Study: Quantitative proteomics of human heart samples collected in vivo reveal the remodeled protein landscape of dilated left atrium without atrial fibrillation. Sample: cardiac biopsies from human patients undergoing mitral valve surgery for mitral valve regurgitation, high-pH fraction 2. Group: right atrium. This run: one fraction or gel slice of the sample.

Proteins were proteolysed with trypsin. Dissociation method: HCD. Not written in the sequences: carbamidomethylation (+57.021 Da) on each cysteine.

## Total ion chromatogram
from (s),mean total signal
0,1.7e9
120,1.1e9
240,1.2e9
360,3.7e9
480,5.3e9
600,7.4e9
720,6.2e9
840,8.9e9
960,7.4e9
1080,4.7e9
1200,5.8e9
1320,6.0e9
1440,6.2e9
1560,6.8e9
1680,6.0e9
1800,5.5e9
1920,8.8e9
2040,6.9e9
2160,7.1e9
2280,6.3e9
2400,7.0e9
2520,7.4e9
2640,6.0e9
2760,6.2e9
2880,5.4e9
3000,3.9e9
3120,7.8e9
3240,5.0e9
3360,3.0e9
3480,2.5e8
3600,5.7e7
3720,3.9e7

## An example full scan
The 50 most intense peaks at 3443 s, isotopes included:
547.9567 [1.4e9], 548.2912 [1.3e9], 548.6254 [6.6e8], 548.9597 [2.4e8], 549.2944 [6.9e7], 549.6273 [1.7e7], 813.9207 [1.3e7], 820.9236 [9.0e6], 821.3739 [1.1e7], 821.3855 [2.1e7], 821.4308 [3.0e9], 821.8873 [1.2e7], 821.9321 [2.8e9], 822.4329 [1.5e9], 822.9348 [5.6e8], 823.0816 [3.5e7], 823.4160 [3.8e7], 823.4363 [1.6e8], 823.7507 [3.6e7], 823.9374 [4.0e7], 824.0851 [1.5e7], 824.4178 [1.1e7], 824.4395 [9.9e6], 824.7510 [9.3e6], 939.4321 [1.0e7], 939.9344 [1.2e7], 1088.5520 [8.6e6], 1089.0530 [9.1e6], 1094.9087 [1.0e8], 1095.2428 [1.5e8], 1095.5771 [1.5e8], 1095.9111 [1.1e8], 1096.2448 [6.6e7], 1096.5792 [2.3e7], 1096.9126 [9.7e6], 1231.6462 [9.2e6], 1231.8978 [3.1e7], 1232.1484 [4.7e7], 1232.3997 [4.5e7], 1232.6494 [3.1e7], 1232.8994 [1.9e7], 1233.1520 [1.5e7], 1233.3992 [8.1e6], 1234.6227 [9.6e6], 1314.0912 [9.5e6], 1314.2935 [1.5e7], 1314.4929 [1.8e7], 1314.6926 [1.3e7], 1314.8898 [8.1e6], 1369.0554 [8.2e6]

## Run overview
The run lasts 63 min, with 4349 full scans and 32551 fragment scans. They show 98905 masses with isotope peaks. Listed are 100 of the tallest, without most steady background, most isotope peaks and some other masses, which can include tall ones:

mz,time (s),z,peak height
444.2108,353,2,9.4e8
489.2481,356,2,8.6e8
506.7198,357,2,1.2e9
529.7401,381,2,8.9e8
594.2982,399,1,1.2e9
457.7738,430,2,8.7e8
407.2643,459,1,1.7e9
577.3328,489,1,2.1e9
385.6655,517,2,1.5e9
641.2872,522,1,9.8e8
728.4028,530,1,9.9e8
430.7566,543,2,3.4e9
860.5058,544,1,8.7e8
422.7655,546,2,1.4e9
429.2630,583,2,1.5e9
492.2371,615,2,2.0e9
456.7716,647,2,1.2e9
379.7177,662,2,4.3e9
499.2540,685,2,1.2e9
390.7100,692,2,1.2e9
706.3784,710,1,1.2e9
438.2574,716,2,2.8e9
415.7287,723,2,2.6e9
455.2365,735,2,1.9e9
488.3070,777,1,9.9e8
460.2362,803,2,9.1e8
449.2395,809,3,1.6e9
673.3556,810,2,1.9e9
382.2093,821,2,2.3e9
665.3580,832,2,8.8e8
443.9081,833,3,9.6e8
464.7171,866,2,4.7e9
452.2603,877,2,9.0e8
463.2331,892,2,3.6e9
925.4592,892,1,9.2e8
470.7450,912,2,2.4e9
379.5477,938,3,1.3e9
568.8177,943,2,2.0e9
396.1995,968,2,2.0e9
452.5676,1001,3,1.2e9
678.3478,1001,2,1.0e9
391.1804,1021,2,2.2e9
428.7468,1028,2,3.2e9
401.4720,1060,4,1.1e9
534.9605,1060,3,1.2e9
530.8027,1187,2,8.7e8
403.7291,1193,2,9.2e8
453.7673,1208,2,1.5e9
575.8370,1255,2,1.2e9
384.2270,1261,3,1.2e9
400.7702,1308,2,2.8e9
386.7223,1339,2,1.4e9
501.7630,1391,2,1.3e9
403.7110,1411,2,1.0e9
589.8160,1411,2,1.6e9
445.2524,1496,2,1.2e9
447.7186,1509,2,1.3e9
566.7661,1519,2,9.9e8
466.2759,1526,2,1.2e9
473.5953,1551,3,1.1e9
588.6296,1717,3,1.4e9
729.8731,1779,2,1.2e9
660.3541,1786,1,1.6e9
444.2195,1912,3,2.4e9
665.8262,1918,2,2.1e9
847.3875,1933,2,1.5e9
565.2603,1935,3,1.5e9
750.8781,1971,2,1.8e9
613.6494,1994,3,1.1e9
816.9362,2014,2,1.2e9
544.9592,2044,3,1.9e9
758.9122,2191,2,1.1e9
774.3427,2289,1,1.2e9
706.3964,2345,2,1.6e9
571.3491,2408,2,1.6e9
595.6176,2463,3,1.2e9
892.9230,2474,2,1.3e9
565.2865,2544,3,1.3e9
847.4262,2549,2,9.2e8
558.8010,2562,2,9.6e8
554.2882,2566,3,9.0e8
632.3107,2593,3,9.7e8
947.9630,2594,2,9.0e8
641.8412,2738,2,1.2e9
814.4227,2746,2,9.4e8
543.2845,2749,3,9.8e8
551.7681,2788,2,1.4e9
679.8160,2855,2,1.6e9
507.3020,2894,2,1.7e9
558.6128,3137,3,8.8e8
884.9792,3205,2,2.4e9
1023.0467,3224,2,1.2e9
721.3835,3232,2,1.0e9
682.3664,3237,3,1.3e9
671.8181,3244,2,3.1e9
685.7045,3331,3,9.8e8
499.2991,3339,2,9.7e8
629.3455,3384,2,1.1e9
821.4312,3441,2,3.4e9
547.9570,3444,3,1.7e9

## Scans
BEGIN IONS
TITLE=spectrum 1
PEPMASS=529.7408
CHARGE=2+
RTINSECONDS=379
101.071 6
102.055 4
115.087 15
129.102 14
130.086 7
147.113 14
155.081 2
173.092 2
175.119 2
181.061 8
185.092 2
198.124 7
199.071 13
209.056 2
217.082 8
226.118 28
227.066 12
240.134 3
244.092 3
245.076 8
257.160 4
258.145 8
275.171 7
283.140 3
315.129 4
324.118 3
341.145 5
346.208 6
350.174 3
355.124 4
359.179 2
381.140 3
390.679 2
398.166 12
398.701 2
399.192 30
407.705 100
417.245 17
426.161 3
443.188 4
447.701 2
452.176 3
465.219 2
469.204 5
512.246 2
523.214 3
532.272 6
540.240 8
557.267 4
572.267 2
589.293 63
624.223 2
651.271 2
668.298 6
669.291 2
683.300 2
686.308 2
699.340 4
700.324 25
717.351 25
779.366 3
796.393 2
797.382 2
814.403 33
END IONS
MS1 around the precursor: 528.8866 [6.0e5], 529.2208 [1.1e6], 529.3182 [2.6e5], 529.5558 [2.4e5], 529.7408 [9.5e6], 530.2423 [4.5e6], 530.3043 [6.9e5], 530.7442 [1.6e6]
Best candidate: EDPQGDAAQK
Conf.: confident, 99%
Competing matches: none
Matched peaks:
* 407.705 = y8^2+
* 589.293 = y6
* 814.403 = y8
* 399.192 = y8-NH3^2+
* 226.118 = int(PQ)
* 700.324 = y7-NH3
* 717.351 = y7
* 417.245 = y4
* 147.113 = y1
* 129.102 = y1-H2O
* 227.066 = b2-H2O
* 398.166 = int(DPQG)
* 258.145 = y2-NH3
* 217.082 = a2
* 245.076 = b2
* 540.240 = int(PQGDAA)
* 275.171 = y2
* 198.124 = int(PQ-CO)
* 130.086 = y1-NH3
* 101.071 = imm. Q
* 346.208 = y3
* 532.272 = y5
* 469.204 = int(PQGDA)
* 341.145 = int(DPQ)
* 699.340 = y7-H2O
* 257.160 = y2-H2O
* 315.129 = int(GDAA)
* 102.055 = a1
* 324.118 = b3-H2O
* 452.176 = b4-H2O
* 350.174 = y7-H2O^2+
* 283.140 = int(PQG)
* 244.092 = int(GDA)
* 572.267 = y6-NH3
* 624.223 = b6-H2O
* 797.382 = y8-NH3
* 359.179 = y7^2+
* 465.219 = y9^2+
* 398.701 = y8-H2O^2+
* 796.393 = y8-H2O

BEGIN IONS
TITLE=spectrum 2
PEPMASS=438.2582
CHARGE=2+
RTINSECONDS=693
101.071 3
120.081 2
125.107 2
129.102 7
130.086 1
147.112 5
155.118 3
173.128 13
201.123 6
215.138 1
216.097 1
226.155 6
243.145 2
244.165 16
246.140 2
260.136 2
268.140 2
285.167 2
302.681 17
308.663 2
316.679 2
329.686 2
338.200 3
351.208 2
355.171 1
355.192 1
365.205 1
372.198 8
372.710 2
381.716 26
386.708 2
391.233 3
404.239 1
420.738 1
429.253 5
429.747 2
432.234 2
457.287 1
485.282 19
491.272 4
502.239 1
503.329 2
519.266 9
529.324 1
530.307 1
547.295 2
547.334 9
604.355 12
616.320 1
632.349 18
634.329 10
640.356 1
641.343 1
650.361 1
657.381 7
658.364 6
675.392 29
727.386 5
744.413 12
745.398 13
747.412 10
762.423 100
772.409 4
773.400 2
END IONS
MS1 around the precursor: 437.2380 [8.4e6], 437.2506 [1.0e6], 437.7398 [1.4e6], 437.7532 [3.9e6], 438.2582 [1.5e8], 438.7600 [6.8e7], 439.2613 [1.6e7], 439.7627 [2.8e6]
Best candidate: LSQRFPK
Conf.: confident, 99%
Competing matches: none
Matched peaks:
* 762.423 = y6
* 675.392 = y5
* 381.716 = y6^2+
* 485.282 = b4
* 632.349 = b5
* 244.165 = y2
* 173.128 = a2
* 745.398 = y6-NH3
* 744.413 = y6-H2O
* 604.355 = a5
* 519.266 = int(SQRF)
* 547.334 = y4
* 372.198 = int(SQR)
* 129.102 = y1-H2O
* 658.364 = y5-NH3
* 201.123 = b2
* 226.155 = y2-H2O
* 147.112 = y1
* 429.253 = p-H2O^2+
* 338.200 = y5^2+
* 391.233 = y3
* 101.071 = imm. Q
* 285.167 = int(QR)
* 432.234 = int(QRF)
* 329.686 = y5-NH3^2+
* 372.710 = y6-H2O^2+
* 316.679 = b5^2+
* 120.081 = imm. F
* 429.747 = p-NH3^2+
* 243.145 = b4^2+
* 130.086 = y1-NH3
* 530.307 = y4-NH3
* 216.097 = int(SQ)
* 529.324 = y4-H2O
* 365.205 = b6^2+
* 457.287 = a4

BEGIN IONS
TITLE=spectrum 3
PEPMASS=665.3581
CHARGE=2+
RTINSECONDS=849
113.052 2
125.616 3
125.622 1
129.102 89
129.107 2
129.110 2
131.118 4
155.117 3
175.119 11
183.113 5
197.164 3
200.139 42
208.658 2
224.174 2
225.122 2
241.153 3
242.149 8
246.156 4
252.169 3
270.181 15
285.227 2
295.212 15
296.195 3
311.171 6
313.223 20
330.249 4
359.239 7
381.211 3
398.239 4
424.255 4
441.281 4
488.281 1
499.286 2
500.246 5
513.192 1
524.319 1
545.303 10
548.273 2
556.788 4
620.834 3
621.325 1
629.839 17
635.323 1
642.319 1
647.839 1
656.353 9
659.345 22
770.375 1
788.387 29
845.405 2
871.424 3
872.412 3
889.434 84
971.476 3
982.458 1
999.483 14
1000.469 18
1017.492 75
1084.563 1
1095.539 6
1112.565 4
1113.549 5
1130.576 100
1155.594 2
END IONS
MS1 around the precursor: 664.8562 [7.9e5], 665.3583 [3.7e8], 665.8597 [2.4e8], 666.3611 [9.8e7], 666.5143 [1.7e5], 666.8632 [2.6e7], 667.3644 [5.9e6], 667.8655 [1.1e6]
Best candidate: AKLQTENGELAR
Conf.: confident, 99%
Competing matches: none
Matched peaks:
* 1130.576 = y10
* 889.434 = y8
* 1017.492 = y9
* 200.139 = b2
* 788.387 = y7
* 659.345 = y6
* 313.223 = b3
* 1000.469 = y9-NH3
* 629.839 = y11^2+
* 295.212 = b3-H2O
* 999.483 = y9-H2O
* 175.119 = y1
* 545.303 = y5
* 656.353 = p-H2O^2+
* 242.149 = int(LQ)
* 359.239 = y3
* 500.246 = y9-H2O^2+
* 183.113 = b2-NH3
* 1113.549 = y10-NH3
* 1112.565 = y10-H2O
* 246.156 = y2
* 424.255 = b4-NH3
* 556.788 = y10-H2O^2+
* 441.281 = b4
* 871.424 = y8-H2O
* 971.476 = b9
* 872.412 = y8-NH3
* 620.834 = y11-H2O^2+
* 296.195 = b3-NH3
* 285.227 = a3
* 1155.594 = b11
* 1084.563 = b10
* 642.319 = y6-NH3
* 488.281 = y4
* 621.325 = y11-NH3^2+
* 770.375 = y7-H2O
* 524.319 = b5-H2O

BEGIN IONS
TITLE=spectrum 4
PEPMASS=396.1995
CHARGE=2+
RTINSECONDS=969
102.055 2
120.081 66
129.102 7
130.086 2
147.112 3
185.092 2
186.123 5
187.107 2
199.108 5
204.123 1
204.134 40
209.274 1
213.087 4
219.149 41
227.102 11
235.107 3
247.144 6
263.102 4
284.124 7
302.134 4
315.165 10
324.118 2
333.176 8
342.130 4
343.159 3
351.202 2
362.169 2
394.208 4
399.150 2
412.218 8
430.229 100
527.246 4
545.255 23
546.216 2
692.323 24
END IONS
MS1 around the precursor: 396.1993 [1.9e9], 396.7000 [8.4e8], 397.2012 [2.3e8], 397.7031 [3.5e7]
Best candidate: VFDPEGK
Conf.: confident, 99%
Competing matches: none
Matched peaks:
* 430.229 = y4
* 120.081 = imm. F
* 219.149 = a2
* 204.134 = y2
* 692.323 = y6
* 545.255 = y5
* 227.102 = int(PE)
* 315.165 = y3-H2O
* 412.218 = y4-H2O
* 333.176 = y3
* 129.102 = y1-H2O
* 284.124 = int(PEG)
* 247.144 = b2
* 199.108 = int(PE-CO)
* 186.123 = y2-H2O
* 263.102 = int(FD)
* 213.087 = int(DP)
* 342.130 = int(DPE)
* 527.246 = y5-H2O
* 147.112 = y1
* 235.107 = int(FD-CO)
* 185.092 = int(DP-CO)
* 130.086 = y1-NH3
* 399.150 = int(DPEG)
* 102.055 = imm. E
* 324.118 = int(DPE-H2O)
* 362.169 = b3
* 187.107 = y2-NH3

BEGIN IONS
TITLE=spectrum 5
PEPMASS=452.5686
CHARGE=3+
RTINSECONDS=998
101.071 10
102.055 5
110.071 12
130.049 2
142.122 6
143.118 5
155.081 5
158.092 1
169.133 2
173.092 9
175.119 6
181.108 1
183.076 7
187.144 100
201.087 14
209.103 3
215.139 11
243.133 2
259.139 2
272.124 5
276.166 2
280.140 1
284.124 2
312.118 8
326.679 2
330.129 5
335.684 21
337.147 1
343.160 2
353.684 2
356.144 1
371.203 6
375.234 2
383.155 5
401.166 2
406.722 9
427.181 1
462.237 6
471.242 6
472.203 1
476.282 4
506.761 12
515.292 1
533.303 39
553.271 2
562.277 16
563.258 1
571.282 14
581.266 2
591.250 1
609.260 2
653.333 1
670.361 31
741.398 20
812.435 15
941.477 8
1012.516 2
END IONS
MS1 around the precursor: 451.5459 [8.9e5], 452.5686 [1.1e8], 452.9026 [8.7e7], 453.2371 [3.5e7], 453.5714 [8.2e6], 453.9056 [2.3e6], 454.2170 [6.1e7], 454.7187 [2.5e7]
Best candidate: TIEAEAAHGTVTR
Conf.: confident, 99%
Competing matches: none
Matched peaks:
* 187.144 = a2
* 533.303 = y5
* 670.361 = y6
* 335.684 = y6^2+
* 741.398 = y7
* 562.277 = y11-H2O^2+
* 812.435 = y8
* 571.282 = y11^2+
* 201.087 = int(EA)
* 110.071 = imm. H
* 506.761 = y10^2+
* 215.139 = b2
* 173.092 = int(EA-CO)
* 406.722 = y8^2+
* 312.118 = int(EAE-H2O)
* 941.477 = y9
* 183.076 = int(EA-H2O)
* 175.119 = y1
* 462.237 = y9-H2O^2+
* 371.203 = y7^2+
* 471.242 = y9^2+
* 102.055 = imm. E
* 272.124 = int(AEA)
* 330.129 = int(EAE)
* 476.282 = y4
* 209.103 = int(AH)
* 276.166 = y2
* 375.234 = y3
* 1012.516 = y10
* 326.679 = y6-H2O^2+
* 401.166 = int(EAEA)
* 259.139 = y2-NH3
* 243.133 = int(IE)
* 343.160 = int(AEAA)
* 158.092 = y1-NH3
* 515.292 = y5-H2O
* 181.108 = int(AH-CO)
* 653.333 = y6-NH3
* 280.140 = int(AAH)

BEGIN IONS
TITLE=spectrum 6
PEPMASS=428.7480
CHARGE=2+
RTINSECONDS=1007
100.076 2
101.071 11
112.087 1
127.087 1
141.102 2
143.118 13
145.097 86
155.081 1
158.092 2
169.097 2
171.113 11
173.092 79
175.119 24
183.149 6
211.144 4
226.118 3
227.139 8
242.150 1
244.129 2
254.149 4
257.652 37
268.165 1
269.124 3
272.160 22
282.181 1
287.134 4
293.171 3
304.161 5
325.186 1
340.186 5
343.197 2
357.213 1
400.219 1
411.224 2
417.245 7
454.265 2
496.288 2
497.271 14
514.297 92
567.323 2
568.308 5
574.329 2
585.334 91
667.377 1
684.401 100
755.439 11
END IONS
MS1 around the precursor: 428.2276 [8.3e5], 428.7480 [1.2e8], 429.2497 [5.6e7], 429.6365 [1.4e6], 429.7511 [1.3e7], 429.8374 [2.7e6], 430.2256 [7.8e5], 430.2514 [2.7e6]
Best candidate: TAVAPIER
Conf.: confident, 99%
Competing matches: none
Matched peaks:
* 684.401 = y6
* 514.297 = y4
* 585.334 = y5
* 145.097 = a2
* 173.092 = b2
* 257.652 = y4^2+
* 175.119 = y1
* 272.160 = b3
* 497.271 = y4-NH3
* 143.118 = int(AV-CO)
* 171.113 = int(AV)
* 755.439 = y7
* 417.245 = y3
* 183.149 = int(PI-CO)
* 568.308 = y5-NH3
* 304.161 = y2
* 340.186 = int(PIE)
* 287.134 = y2-NH3
* 211.144 = int(PI)
* 254.149 = b3-H2O
* 293.171 = y5^2+
* 169.097 = int(AP)
* 567.323 = y5-H2O
* 496.288 = y4-H2O
* 343.197 = b4
* 411.224 = int(APIE)
* 141.102 = int(AP-CO)
* 158.092 = y1-NH3
* 268.165 = int(VAP)
* 667.377 = y6-NH3
* 400.219 = y3-NH3
* 242.150 = int(AVA)
* 155.081 = b2-H2O
* 282.181 = int(API)
* 325.186 = b4-H2O
* 112.087 = imm. R-NH3

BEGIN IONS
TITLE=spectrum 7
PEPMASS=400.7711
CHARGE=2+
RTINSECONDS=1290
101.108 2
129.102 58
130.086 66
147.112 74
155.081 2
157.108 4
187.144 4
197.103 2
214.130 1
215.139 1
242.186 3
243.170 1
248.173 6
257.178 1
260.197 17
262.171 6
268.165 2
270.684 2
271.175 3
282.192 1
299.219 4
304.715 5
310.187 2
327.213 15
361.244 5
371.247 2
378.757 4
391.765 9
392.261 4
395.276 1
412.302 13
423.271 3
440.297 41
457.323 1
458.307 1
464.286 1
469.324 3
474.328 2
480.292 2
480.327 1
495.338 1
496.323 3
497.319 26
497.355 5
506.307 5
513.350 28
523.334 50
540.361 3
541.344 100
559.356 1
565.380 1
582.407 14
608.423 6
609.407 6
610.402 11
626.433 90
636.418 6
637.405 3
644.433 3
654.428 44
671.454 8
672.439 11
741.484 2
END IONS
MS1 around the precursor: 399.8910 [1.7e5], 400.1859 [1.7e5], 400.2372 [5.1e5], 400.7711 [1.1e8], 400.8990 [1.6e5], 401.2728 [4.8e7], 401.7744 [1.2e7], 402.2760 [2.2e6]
Best candidate: RGILTLK
Conf.: confident, 99%
Competing matches: none
Matched peaks:
* 541.344 = b5
* 626.433 = a6
* 147.112 = y1
* 130.086 = y1-NH3
* 129.102 = y1-H2O
* 523.334 = b5-H2O
* 654.428 = b6
* 440.297 = b4
* 513.350 = a5
* 260.197 = y2
* 327.213 = b3
* 412.302 = a4
* 391.765 = p-H2O^2+
* 636.418 = b6-H2O
* 262.171 = b5-H2O^2+
* 361.244 = y3
* 392.261 = p-NH3^2+
* 299.219 = a3
* 187.144 = int(LT-CO)
* 242.186 = y2-H2O
* 271.175 = b5^2+
* 423.271 = b4-NH3
* 644.433 = y6
* 637.405 = b6-NH3
* 197.103 = b2-NH3
* 101.108 = imm. K
* 310.187 = b3-NH3
* 474.328 = y4
* 243.170 = y2-NH3
* 215.139 = int(LT)
* 214.130 = b2

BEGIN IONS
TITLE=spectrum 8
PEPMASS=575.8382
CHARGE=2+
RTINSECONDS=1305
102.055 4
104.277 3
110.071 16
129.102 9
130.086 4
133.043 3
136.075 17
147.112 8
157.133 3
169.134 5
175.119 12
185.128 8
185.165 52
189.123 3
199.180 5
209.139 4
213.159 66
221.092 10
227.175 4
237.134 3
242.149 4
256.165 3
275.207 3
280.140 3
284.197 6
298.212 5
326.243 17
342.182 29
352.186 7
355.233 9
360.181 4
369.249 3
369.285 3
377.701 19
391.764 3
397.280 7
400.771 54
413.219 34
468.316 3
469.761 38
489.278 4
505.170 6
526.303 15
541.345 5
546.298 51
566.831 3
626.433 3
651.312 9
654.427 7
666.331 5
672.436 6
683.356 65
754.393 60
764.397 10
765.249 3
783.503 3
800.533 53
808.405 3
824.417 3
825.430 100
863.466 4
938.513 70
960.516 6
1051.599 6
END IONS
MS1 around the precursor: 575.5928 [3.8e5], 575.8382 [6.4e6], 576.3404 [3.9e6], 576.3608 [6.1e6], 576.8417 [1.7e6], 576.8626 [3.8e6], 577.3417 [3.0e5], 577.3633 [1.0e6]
Best candidate: VLIAAHGNSLR
Conf.: confident, 99%
Competing matches: none
Matched peaks:
* 825.430 = y8
* 938.513 = y9
* 213.159 = b2
* 683.356 = y6
* 754.393 = y7
* 185.165 = a2
* 546.298 = y5
* 469.761 = y9^2+
* 413.219 = y8^2+
* 342.182 = y6^2+
* 377.701 = y7^2+
* 326.243 = b3
* 110.071 = imm. H
* 526.303 = y10^2+
* 175.119 = y1
* 185.128 = int(IA)
* 397.280 = b4
* 1051.599 = y10
* 199.180 = int(LI-CO)
* 298.212 = int(LIA)
* 666.331 = y6-NH3
* 489.278 = y4
* 227.175 = int(LI)
* 863.466 = b9
* 157.133 = int(IA-CO)
* 808.405 = y8-NH3
* 566.831 = p-H2O^2+
* 256.165 = int(IAA)
* 280.140 = int(AAH)
* 468.316 = b5
* 369.285 = a4
* 369.249 = int(LIAA)

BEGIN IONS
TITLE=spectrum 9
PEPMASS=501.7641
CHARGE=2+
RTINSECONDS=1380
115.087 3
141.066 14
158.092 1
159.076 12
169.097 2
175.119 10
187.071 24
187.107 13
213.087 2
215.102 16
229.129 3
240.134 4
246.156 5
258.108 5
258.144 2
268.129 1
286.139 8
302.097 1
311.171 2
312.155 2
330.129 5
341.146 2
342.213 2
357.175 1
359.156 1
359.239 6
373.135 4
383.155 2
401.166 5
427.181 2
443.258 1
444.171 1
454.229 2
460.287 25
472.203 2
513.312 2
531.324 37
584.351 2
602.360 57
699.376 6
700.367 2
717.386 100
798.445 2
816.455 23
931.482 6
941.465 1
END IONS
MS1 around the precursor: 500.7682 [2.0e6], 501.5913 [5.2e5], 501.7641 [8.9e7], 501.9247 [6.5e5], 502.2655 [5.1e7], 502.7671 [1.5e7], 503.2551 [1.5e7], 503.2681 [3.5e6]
Best candidate: ADVDAATLAR
Conf.: confident, 99%
Competing matches: none
Matched peaks:
* 717.386 = y7
* 602.360 = y6
* 531.324 = y5
* 460.287 = y4
* 187.071 = b2
* 816.455 = y8
* 215.102 = int(DV)
* 187.107 = int(DV-CO)
* 159.076 = a2
* 175.119 = y1
* 286.139 = b3
* 359.239 = y3
* 699.376 = y7-H2O
* 931.482 = y9
* 330.129 = int(DVD)
* 401.166 = b4
* 258.108 = int(DAA)
* 246.156 = y2
* 229.129 = y2-NH3
* 700.367 = y7-NH3
* 383.155 = b4-H2O
* 258.144 = a3
* 584.351 = y6-H2O
* 513.312 = y5-H2O
* 342.213 = y3-NH3
* 798.445 = y8-H2O
* 472.203 = b5
* 268.129 = b3-H2O
* 443.258 = y4-NH3
* 359.156 = int(DAAT)
* 158.092 = y1-NH3
* 357.175 = int(VDAA)

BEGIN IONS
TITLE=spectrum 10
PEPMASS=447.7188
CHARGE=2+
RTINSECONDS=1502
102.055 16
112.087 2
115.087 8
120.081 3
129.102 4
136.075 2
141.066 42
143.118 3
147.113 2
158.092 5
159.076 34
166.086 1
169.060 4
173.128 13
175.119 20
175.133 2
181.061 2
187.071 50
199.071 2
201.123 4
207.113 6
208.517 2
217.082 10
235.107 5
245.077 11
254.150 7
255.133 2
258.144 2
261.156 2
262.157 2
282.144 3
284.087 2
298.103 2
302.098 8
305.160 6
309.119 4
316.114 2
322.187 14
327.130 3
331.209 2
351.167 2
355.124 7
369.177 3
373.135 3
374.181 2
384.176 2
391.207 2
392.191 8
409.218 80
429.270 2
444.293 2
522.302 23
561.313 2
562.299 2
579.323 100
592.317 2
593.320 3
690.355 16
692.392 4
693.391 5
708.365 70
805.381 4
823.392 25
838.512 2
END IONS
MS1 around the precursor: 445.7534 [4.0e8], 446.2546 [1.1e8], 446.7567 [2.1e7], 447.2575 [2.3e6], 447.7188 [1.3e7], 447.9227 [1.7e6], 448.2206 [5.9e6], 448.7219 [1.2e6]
Best candidate: ADEGISFR
Conf.: confident, 99%
Competing matches: none
Matched peaks:
* 579.323 = y5
* 409.218 = y3
* 708.365 = y6
* 187.071 = b2
* 159.076 = a2
* 823.392 = y7
* 522.302 = y4
* 175.119 = y1
* 690.355 = y6-H2O
* 102.055 = imm. E
* 322.187 = y2
* 173.128 = int(IS-CO)
* 245.077 = int(DE)
* 217.082 = int(DE-CO)
* 302.098 = int(DEG)
* 392.191 = y3-NH3
* 355.124 = b4-H2O
* 305.160 = y2-NH3
* 207.113 = int(SF-CO)
* 235.107 = int(SF)
* 158.092 = y1-NH3
* 169.060 = b2-H2O
* 201.123 = int(IS)
* 805.381 = y7-H2O
* 373.135 = b4
* 120.081 = imm. F
* 562.299 = y5-NH3
* 258.144 = int(GIS)
* 316.114 = b3
* 284.087 = int(DEG-H2O)
* 298.103 = b3-H2O
* 112.087 = imm. R-NH3
* 391.207 = y3-H2O
* 561.313 = y5-H2O

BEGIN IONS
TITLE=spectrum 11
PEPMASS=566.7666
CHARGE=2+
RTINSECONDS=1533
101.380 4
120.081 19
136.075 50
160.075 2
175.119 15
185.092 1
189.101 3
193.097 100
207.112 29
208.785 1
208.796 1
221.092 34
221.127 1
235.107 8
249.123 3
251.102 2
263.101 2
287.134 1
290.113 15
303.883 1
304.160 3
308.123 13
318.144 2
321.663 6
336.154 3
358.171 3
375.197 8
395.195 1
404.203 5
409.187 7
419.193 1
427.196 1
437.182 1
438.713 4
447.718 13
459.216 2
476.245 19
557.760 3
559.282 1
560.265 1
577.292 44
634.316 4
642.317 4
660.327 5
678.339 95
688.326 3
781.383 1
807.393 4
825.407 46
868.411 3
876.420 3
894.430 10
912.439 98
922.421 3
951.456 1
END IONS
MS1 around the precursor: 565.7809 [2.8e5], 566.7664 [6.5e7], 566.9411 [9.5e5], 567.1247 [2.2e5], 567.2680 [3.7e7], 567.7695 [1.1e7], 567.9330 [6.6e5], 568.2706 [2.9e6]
Best candidate: GYSFTTTAER
Conf.: confident, 99%
Competing matches: none
Matched peaks:
* 193.097 = a2
* 912.439 = y8
* 678.339 = y6
* 136.075 = imm. Y
* 825.407 = y7
* 577.292 = y5
* 221.092 = b2
* 207.112 = int(SF-CO)
* 120.081 = imm. F
* 476.245 = y4
* 290.113 = b3-H2O
* 175.119 = y1
* 308.123 = b3
* 447.718 = y8-H2O^2+
* 894.430 = y8-H2O
* 235.107 = int(SF)
* 375.197 = y3
* 660.327 = y6-H2O
* 404.203 = y7-H2O^2+
* 807.393 = y7-H2O
* 304.160 = y2
* 336.154 = int(SFT)
* 557.760 = p-H2O^2+
* 249.123 = int(FT)
* 358.171 = y3-NH3
* 251.102 = int(YS)
* 318.144 = int(SFT-H2O)
* 459.216 = y4-NH3
* 221.127 = int(FT-CO)
* 287.134 = y2-NH3
* 559.282 = y5-H2O
* 437.182 = b4-H2O
* 560.265 = y5-NH3

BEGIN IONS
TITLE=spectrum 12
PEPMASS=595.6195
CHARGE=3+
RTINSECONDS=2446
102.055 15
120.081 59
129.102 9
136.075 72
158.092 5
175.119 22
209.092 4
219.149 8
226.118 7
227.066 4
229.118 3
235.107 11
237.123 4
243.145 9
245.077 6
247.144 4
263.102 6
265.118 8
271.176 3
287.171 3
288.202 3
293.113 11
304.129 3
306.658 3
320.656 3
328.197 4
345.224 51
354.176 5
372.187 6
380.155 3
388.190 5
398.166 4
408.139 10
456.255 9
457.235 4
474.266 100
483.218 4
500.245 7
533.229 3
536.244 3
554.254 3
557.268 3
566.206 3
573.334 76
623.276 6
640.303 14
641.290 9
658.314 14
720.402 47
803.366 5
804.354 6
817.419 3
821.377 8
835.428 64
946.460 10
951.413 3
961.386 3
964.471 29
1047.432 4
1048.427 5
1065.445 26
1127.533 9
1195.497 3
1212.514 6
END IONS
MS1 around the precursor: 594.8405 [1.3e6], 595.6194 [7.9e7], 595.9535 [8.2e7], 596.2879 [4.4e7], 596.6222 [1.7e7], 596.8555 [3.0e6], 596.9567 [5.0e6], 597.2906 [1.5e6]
Best candidate: NKEQGTYEDFVEGLR
Conf.: confident, 99%
Competing matches: none
Matched peaks:
* 474.266 = y4
* 573.334 = y5
* 136.075 = imm. Y
* 835.428 = y7
* 120.081 = imm. F
* 345.224 = y3
* 720.402 = y6
* 964.471 = y8
* 1065.445 = b9
* 175.119 = y1
* 102.055 = imm. E
* 640.303 = b6-H2O
* 658.314 = b6
* 235.107 = int(DF-CO)
* 293.113 = int(YE)
* 946.460 = y8-H2O
* 408.139 = int(YED)
* 243.145 = b2
* 641.290 = b6-NH3
* 1127.533 = y9
* 456.255 = y4-H2O
* 219.149 = int(FV-CO)
* 265.118 = int(TY)
* 821.377 = b7
* 226.118 = b2-NH3
* 500.245 = b4
* 1212.514 = b10
* 372.187 = b3
* 804.354 = b7-NH3
* 263.102 = int(DF)
* 245.077 = int(ED)
* 158.092 = y1-NH3
* 803.366 = b7-H2O
* 354.176 = b3-H2O
* 1048.427 = b9-NH3
* 227.066 = int(ED-H2O)
* 328.197 = y3-NH3
* 483.218 = b4-NH3
* 457.235 = y4-NH3
* 1047.432 = b9-H2O
* 237.123 = int(TY-CO)
* 247.144 = int(FV)
* 229.118 = int(VE)
* 557.268 = b5
* 817.419 = y7-H2O
* 288.202 = y2
* 287.171 = y5^2+
* 533.229 = b9^2+
* 1195.497 = b10-NH3
* 320.656 = b6-H2O^2+
* 271.176 = y2-NH3

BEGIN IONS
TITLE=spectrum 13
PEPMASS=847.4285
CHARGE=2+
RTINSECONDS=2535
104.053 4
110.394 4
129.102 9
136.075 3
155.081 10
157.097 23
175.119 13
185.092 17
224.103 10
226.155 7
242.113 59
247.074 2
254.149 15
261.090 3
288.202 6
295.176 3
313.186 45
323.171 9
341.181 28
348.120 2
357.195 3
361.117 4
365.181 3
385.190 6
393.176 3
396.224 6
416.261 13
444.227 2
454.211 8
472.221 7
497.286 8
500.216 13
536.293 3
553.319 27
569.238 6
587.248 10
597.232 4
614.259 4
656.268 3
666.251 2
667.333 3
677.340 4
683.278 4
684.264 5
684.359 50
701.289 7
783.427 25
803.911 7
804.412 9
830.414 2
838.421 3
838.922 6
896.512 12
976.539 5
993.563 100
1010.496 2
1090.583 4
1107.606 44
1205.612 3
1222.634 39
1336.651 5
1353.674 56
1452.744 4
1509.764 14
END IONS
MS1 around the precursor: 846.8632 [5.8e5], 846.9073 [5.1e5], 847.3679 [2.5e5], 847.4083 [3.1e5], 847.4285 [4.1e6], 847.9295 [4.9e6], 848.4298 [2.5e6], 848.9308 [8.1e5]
Best candidate: SPGVMDNPLVMHQLR
Conf.: confident, 99%
Competing matches: none
Matched peaks:
* 993.563 = y8
* 242.113 = b3
* 1353.674 = y11
* 684.359 = y5
* 313.186 = a4
* 1107.606 = y9
* 1222.634 = y10
* 341.181 = b4
* 553.319 = y4
* 783.427 = y6
* 157.097 = a2
* 185.092 = b2
* 254.149 = int(PGV)
* 1509.764 = y13
* 500.216 = int(PGVMD)
* 416.261 = y3
* 175.119 = y1
* 896.512 = y7
* 155.081 = int(PG)
* 587.248 = b6
* 224.103 = b3-H2O
* 323.171 = b4-H2O
* 804.412 = y14^2+ isotope
* 454.211 = b5-H2O
* 497.286 = y8^2+
* 701.289 = b7
* 803.911 = y14^2+
* 472.221 = b5
* 288.202 = y2
* 838.922 = p-NH3^2+
* 385.190 = int(PGVM)
* 569.238 = b6-H2O
* 976.539 = y8-NH3
* 684.264 = b7-NH3
* 1336.651 = y11-NH3
* 614.259 = int(PGVMDN)
* 104.053 = imm. M
* 677.340 = y11^2+
* 1090.583 = y9-NH3
* 1452.744 = y12
* 683.278 = b7-H2O
* 361.117 = int(MDN)
* 667.333 = y5-NH3
* 838.421 = p-H2O^2+
* 536.293 = y4-NH3
* 1205.612 = y10-NH3
* 247.074 = int(MD)
* 1010.496 = b10
* 444.227 = a5

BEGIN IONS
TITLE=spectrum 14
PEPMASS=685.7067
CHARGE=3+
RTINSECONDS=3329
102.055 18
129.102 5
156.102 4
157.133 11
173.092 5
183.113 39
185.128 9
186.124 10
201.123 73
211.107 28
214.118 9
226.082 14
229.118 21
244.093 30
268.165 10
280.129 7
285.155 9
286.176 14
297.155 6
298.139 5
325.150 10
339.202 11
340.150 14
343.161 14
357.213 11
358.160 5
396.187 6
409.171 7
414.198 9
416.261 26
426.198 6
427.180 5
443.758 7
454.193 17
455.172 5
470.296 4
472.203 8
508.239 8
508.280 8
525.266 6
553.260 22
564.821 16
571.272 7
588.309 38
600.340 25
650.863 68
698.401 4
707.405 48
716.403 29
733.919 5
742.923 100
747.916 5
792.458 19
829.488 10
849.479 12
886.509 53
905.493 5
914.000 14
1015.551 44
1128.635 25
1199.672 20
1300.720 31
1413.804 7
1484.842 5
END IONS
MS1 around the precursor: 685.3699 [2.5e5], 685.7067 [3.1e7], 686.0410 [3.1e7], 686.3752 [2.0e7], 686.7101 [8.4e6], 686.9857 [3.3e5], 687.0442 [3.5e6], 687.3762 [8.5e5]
Best candidate: EVENVAITALEGLKGDLAGR
Conf.: confident, 99%
Competing matches: none
Matched peaks:
* 742.923 = y15^2+
* 201.123 = a2
* 650.863 = y13^2+
* 886.509 = y9
* 707.405 = y14^2+
* 1015.551 = y10
* 588.309 = y6
* 1300.720 = y13
* 244.093 = int(EN)
* 716.403 = y7
* 211.107 = b2-H2O
* 416.261 = y4
* 1128.635 = y11
* 600.340 = y12^2+
* 553.260 = b5-H2O
* 229.118 = b2
* 1199.672 = y12
* 792.458 = y16^2+
* 102.055 = a1
* 454.193 = b4-H2O
* 564.821 = y11^2+
* 226.082 = int(EN-H2O)
* 340.150 = b3-H2O
* 343.161 = int(VEN)
* 286.176 = int(AIT)
* 914.000 = y18^2+
* 849.479 = y17^2+
* 357.213 = int(AITA)
* 157.133 = int(AI-CO)
* 325.150 = int(VEN-H2O)
* 268.165 = int(AIT-H2O)
* 829.488 = y8
* 186.124 = int(KG)
* 185.128 = int(AI)
* 285.155 = int(NVA)
* 414.198 = int(ENVA)
* 214.118 = int(NV)
* 472.203 = b4
* 508.280 = y10^2+
* 571.272 = b5
* 1413.804 = y14
* 443.758 = y9^2+
* 173.092 = int(TA)
* 455.172 = b4-NH3
* 358.160 = b3
* 733.919 = y15-H2O^2+
* 905.493 = y18-NH3^2+
* 1484.842 = y15

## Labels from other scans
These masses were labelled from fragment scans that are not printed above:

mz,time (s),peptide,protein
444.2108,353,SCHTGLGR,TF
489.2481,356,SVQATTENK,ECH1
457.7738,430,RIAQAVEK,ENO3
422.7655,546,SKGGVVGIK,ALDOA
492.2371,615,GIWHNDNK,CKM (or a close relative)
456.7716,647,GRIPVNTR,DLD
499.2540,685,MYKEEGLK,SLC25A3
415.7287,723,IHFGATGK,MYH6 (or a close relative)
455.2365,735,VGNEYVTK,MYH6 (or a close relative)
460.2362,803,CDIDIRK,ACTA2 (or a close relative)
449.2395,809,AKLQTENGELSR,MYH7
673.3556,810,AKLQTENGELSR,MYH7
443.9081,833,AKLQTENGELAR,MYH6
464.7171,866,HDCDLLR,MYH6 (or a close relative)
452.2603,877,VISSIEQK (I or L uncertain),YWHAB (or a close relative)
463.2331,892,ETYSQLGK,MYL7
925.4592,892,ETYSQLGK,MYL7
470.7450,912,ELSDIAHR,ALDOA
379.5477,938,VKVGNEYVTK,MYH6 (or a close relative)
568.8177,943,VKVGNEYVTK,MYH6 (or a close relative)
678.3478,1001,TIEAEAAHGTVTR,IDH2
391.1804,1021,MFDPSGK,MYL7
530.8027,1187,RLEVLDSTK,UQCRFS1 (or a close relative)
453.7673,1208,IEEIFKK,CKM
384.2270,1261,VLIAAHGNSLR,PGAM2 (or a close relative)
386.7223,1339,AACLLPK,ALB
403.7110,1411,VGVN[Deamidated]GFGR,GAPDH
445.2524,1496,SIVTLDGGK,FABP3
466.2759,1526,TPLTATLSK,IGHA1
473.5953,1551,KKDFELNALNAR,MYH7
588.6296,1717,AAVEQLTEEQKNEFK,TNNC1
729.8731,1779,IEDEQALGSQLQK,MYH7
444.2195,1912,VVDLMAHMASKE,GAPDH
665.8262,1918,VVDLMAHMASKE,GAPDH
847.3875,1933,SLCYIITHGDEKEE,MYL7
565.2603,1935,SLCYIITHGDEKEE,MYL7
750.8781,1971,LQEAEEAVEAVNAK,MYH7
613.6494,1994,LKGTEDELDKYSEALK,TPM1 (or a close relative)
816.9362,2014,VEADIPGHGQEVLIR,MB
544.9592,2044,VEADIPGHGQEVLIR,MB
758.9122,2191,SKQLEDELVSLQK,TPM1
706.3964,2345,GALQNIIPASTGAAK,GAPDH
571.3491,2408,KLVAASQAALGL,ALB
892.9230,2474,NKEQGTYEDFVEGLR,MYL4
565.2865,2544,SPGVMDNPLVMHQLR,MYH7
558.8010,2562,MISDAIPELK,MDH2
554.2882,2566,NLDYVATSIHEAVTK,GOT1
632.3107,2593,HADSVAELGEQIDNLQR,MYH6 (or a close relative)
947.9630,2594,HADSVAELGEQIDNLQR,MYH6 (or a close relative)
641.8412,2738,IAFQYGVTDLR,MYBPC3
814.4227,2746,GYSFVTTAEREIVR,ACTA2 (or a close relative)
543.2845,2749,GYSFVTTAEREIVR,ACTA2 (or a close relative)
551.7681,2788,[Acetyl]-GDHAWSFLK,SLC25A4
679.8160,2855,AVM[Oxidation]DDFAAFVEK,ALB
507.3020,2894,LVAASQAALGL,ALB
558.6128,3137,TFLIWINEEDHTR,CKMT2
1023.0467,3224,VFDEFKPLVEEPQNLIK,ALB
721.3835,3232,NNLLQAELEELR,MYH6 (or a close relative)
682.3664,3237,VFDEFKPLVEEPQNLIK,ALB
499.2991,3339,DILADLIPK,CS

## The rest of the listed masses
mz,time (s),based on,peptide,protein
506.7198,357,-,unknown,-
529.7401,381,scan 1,EDPQGDAAQK,SERPINA1
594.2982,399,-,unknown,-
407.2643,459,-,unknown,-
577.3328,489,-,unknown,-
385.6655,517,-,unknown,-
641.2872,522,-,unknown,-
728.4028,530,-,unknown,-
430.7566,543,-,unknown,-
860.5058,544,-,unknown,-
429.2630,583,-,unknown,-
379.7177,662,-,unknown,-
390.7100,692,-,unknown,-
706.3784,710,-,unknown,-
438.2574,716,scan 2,LSQRFPK,ALB
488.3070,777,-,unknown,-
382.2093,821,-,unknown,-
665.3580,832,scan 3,AKLQTENGELAR,MYH6
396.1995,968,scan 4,VFDPEGK,MYL2
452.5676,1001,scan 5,TIEAEAAHGTVTR,IDH2
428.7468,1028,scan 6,TAVAPIER,SLC25A4 (or a close relative)
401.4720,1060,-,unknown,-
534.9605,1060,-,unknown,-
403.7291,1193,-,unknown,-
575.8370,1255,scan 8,VLIAAHGNSLR,PGAM2 (or a close relative)
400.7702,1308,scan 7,RGILTLK,ACTA2 (or a close relative)
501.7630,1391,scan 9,ADVDAATLAR,DES
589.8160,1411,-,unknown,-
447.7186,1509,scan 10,ADEGISFR,PRDX1
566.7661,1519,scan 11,GYSFTTTAER,ACTG1 (or a close relative)
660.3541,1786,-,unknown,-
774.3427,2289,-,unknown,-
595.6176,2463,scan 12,NKEQGTYEDFVEGLR,MYL4
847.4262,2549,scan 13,SPGVMDNPLVMHQLR,MYH7
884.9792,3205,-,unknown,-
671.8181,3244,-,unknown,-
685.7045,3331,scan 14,EVENVAITALEGLKGDLAGR,CKMT2
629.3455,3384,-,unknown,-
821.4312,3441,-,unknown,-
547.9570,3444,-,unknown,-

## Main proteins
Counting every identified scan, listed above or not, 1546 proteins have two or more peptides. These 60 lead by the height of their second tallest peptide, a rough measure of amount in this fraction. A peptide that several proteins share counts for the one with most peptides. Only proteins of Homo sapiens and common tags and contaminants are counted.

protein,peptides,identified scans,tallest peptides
"Myosin-6 (MYH6, P13533)",178,487,4.7e9 2.6e9 2.0e9
"Albumin (ALB, P02768)",68,217,2.8e9 2.6e9 1.7e9
"Myosin regulatory light chain 2, atrial isoform (MYL7, Q01449)",18,54,3.6e9 2.2e9 1.5e9
"Myoglobin (MB, P02144)",22,78,2.2e9 1.9e9 4.9e8
"Myosin-7 (MYH7, P12883)",36,160,1.9e9 1.8e9 1.3e9
"Glyceraldehyde-3-phosphate dehydrogenase (GAPDH, P04406)",22,126,2.4e9 1.6e9 1.4e9
"Creatine kinase M-type (CKM, P06732)",30,95,2.0e9 1.5e9 7.7e8
"Fructose-bisphosphate aldolase A (ALDOA, P04075)",22,44,2.4e9 1.4e9 3.6e8
"ADP/ATP translocase 1 (SLC25A4, P12235)",14,33,3.2e9 1.4e9 1.7e8
"Peroxiredoxin-1 (PRDX1, Q06830)",5,15,1.4e9 1.3e9 1.3e7
"Actin, aortic smooth muscle (ACTA2, P62736) (or a close relative)",27,76,2.8e9 1.2e9 9.8e8
"Tropomyosin alpha-1 chain (TPM1, P09493)",33,94,1.5e9 1.1e9 1.1e9
"Aspartate aminotransferase, cytoplasmic (GOT1, P17174)",11,18,9.4e8 9.0e8 4.2e8
"Creatine kinase S-type, mitochondrial (CKMT2, P17540)",22,95,9.8e8 8.8e8 6.1e8
"Immunoglobulin heavy constant alpha 1 (IGHA1, P01876)",8,17,1.2e9 7.1e8 2.8e8
"Myosin regulatory light chain 2, ventricular/cardiac muscle isoform (MYL2, P10916)",9,15,2.0e9 6.3e8 7.7e7
"Serotransferrin (TF, P02787)",24,55,9.4e8 6.2e8 3.7e8
"Vimentin (VIM, P08670)",22,50,1.6e9 6.1e8 4.3e8
"14-3-3 protein beta/alpha (YWHAB, P31946)",7,8,9.0e8 6.0e8 2.9e7
"Complement C3 (C3, P01024)",25,41,6.2e8 5.8e8 4.9e8
"ATP synthase peripheral stalk subunit OSCP, mitochondrial (ATP5PO, P48047)",8,17,5.9e8 5.8e8 8.7e7
"Sarcoplasmic/endoplasmic reticulum calcium ATPase 2 (ATP2A2, P16615)",19,71,5.8e8 5.5e8 4.8e7
"Myosin light chain 4 (MYL4, P12829)",26,88,1.3e9 5.3e8 5.0e8
"Fumarate hydratase, mitochondrial (FH, P07954)",9,18,5.7e8 5.3e8 3.2e7
"Triosephosphate isomerase (TPI1, P60174)",5,31,6.2e8 5.2e8 2.0e8
"Phosphoglycerate kinase 1 (PGK1, P00558)",16,26,5.1e8 5.1e8 3.6e8
"Glycerol-3-phosphate dehydrogenase 1-like protein (GPD1L, Q8N335)",8,10,6.0e8 4.8e8 2.5e8
"Stress-70 protein, mitochondrial (HSPA9, P38646)",20,35,4.9e8 4.7e8 1.6e8
"Actin, cytoplasmic 2 (ACTG1, P63261)",3,12,9.9e8 4.7e8 6.8e6
"Pyruvate dehydrogenase E1 component subunit alpha, somatic form, mitochondrial (PDHA1, P08559)",11,22,5.1e8 4.5e8 1.1e8
"Gelsolin (GSN, P06396)",16,25,5.0e8 4.3e8 2.3e8
"Desmin (DES, P17661)",23,41,1.3e9 4.2e8 3.3e8
"Aspartate aminotransferase, mitochondrial (GOT2, P00505)",8,10,1.0e9 4.2e8 3.4e8
"Phosphoglycerate mutase 2 (PGAM2, P15259)",19,43,1.2e9 4.1e8 2.7e8
"ATP synthase F(1) complex subunit alpha, mitochondrial (ATP5F1A, P25705)",23,53,7.6e8 4.0e8 2.3e8
"Annexin A6 (ANXA6, P08133)",13,24,4.1e8 3.7e8 2.4e8
"Malate dehydrogenase, cytoplasmic (MDH1, P40925)",11,33,7.5e8 3.6e8 1.0e8
"NAD(P) transhydrogenase, mitochondrial (NNT, Q13423)",20,44,3.8e8 3.4e8 2.2e8
"Isoform 2 of Sarcalumenin (SRL, Q86TD4-1)",9,18,5.1e8 3.4e8 6.7e7
"Dihydrolipoyl dehydrogenase, mitochondrial (DLD, P09622)",14,16,1.2e9 3.4e8 1.5e8
"Troponin T, cardiac muscle (TNNT2, P45379)",18,46,3.9e8 3.2e8 2.7e8
"Isocitrate dehydrogenase [NADP], mitochondrial (IDH2, P48735)",8,31,1.2e9 3.2e8 3.1e7
"Beta-enolase (ENO3, P13929)",10,20,8.7e8 3.0e8 1.2e8
"Myosin-binding protein C, cardiac-type (MYBPC3, Q14896)",33,66,1.2e9 2.9e8 2.5e8
"Endoplasmic reticulum chaperone BiP (HSPA5, P11021)",13,26,3.6e8 2.9e8 1.9e8
"Vinculin (VCL, P18206)",16,23,2.7e8 2.6e8 2.6e8
"Alpha-crystallin B chain (CRYAB, P02511)",9,28,4.1e8 2.5e8 1.8e8
"Troponin I, cardiac muscle (TNNI3, P19429)",10,18,5.9e8 2.5e8 1.6e8
"Heat shock 70 kDa protein 1A (HSPA1A, P0DMV8)",8,17,3.8e8 2.5e8 3.6e7
"Cytochrome b-c1 complex subunit 2, mitochondrial (UQCRC2, P22695)",7,15,5.0e8 2.5e8 1.4e8
"NADH dehydrogenase [ubiquinone] iron-sulfur protein 3, mitochondrial (NDUFS3, O75489)",4,8,4.3e8 2.4e8 7.2e7
"ATP synthase peripheral stalk subunit b, mitochondrial (ATP5PB, P24539)",9,23,6.9e8 2.3e8 6.4e7
"Perilipin-4 (PLIN4, Q96Q06)",15,21,2.4e8 2.3e8 2.0e8
"Delta(3,5)-Delta(2,4)-dienoyl-CoA isomerase, mitochondrial (ECH1, Q13011)",5,9,8.6e8 2.3e8 5.0e7
"Prohibitin-2 (PHB2, Q99623)",5,6,3.8e8 2.3e8 1.8e8
"Prohibitin 1 (PHB1, P35232)",3,4,4.3e8 2.2e8 1.4e8
"Isocitrate dehydrogenase [NAD] subunit gamma, mitochondrial (IDH3G, P51553)",8,13,2.5e8 2.1e8 3.4e7
"Cytochrome c oxidase subunit 6B1 (COX6B1, P14854)",7,12,5.8e8 2.1e8 5.1e7
"Apolipoprotein A-I (APOA1, P02647)",13,24,2.5e8 2.0e8 3.7e7
"Aldehyde dehydrogenase, mitochondrial (ALDH2, P05091)",9,13,5.2e8 2.0e8 1.3e8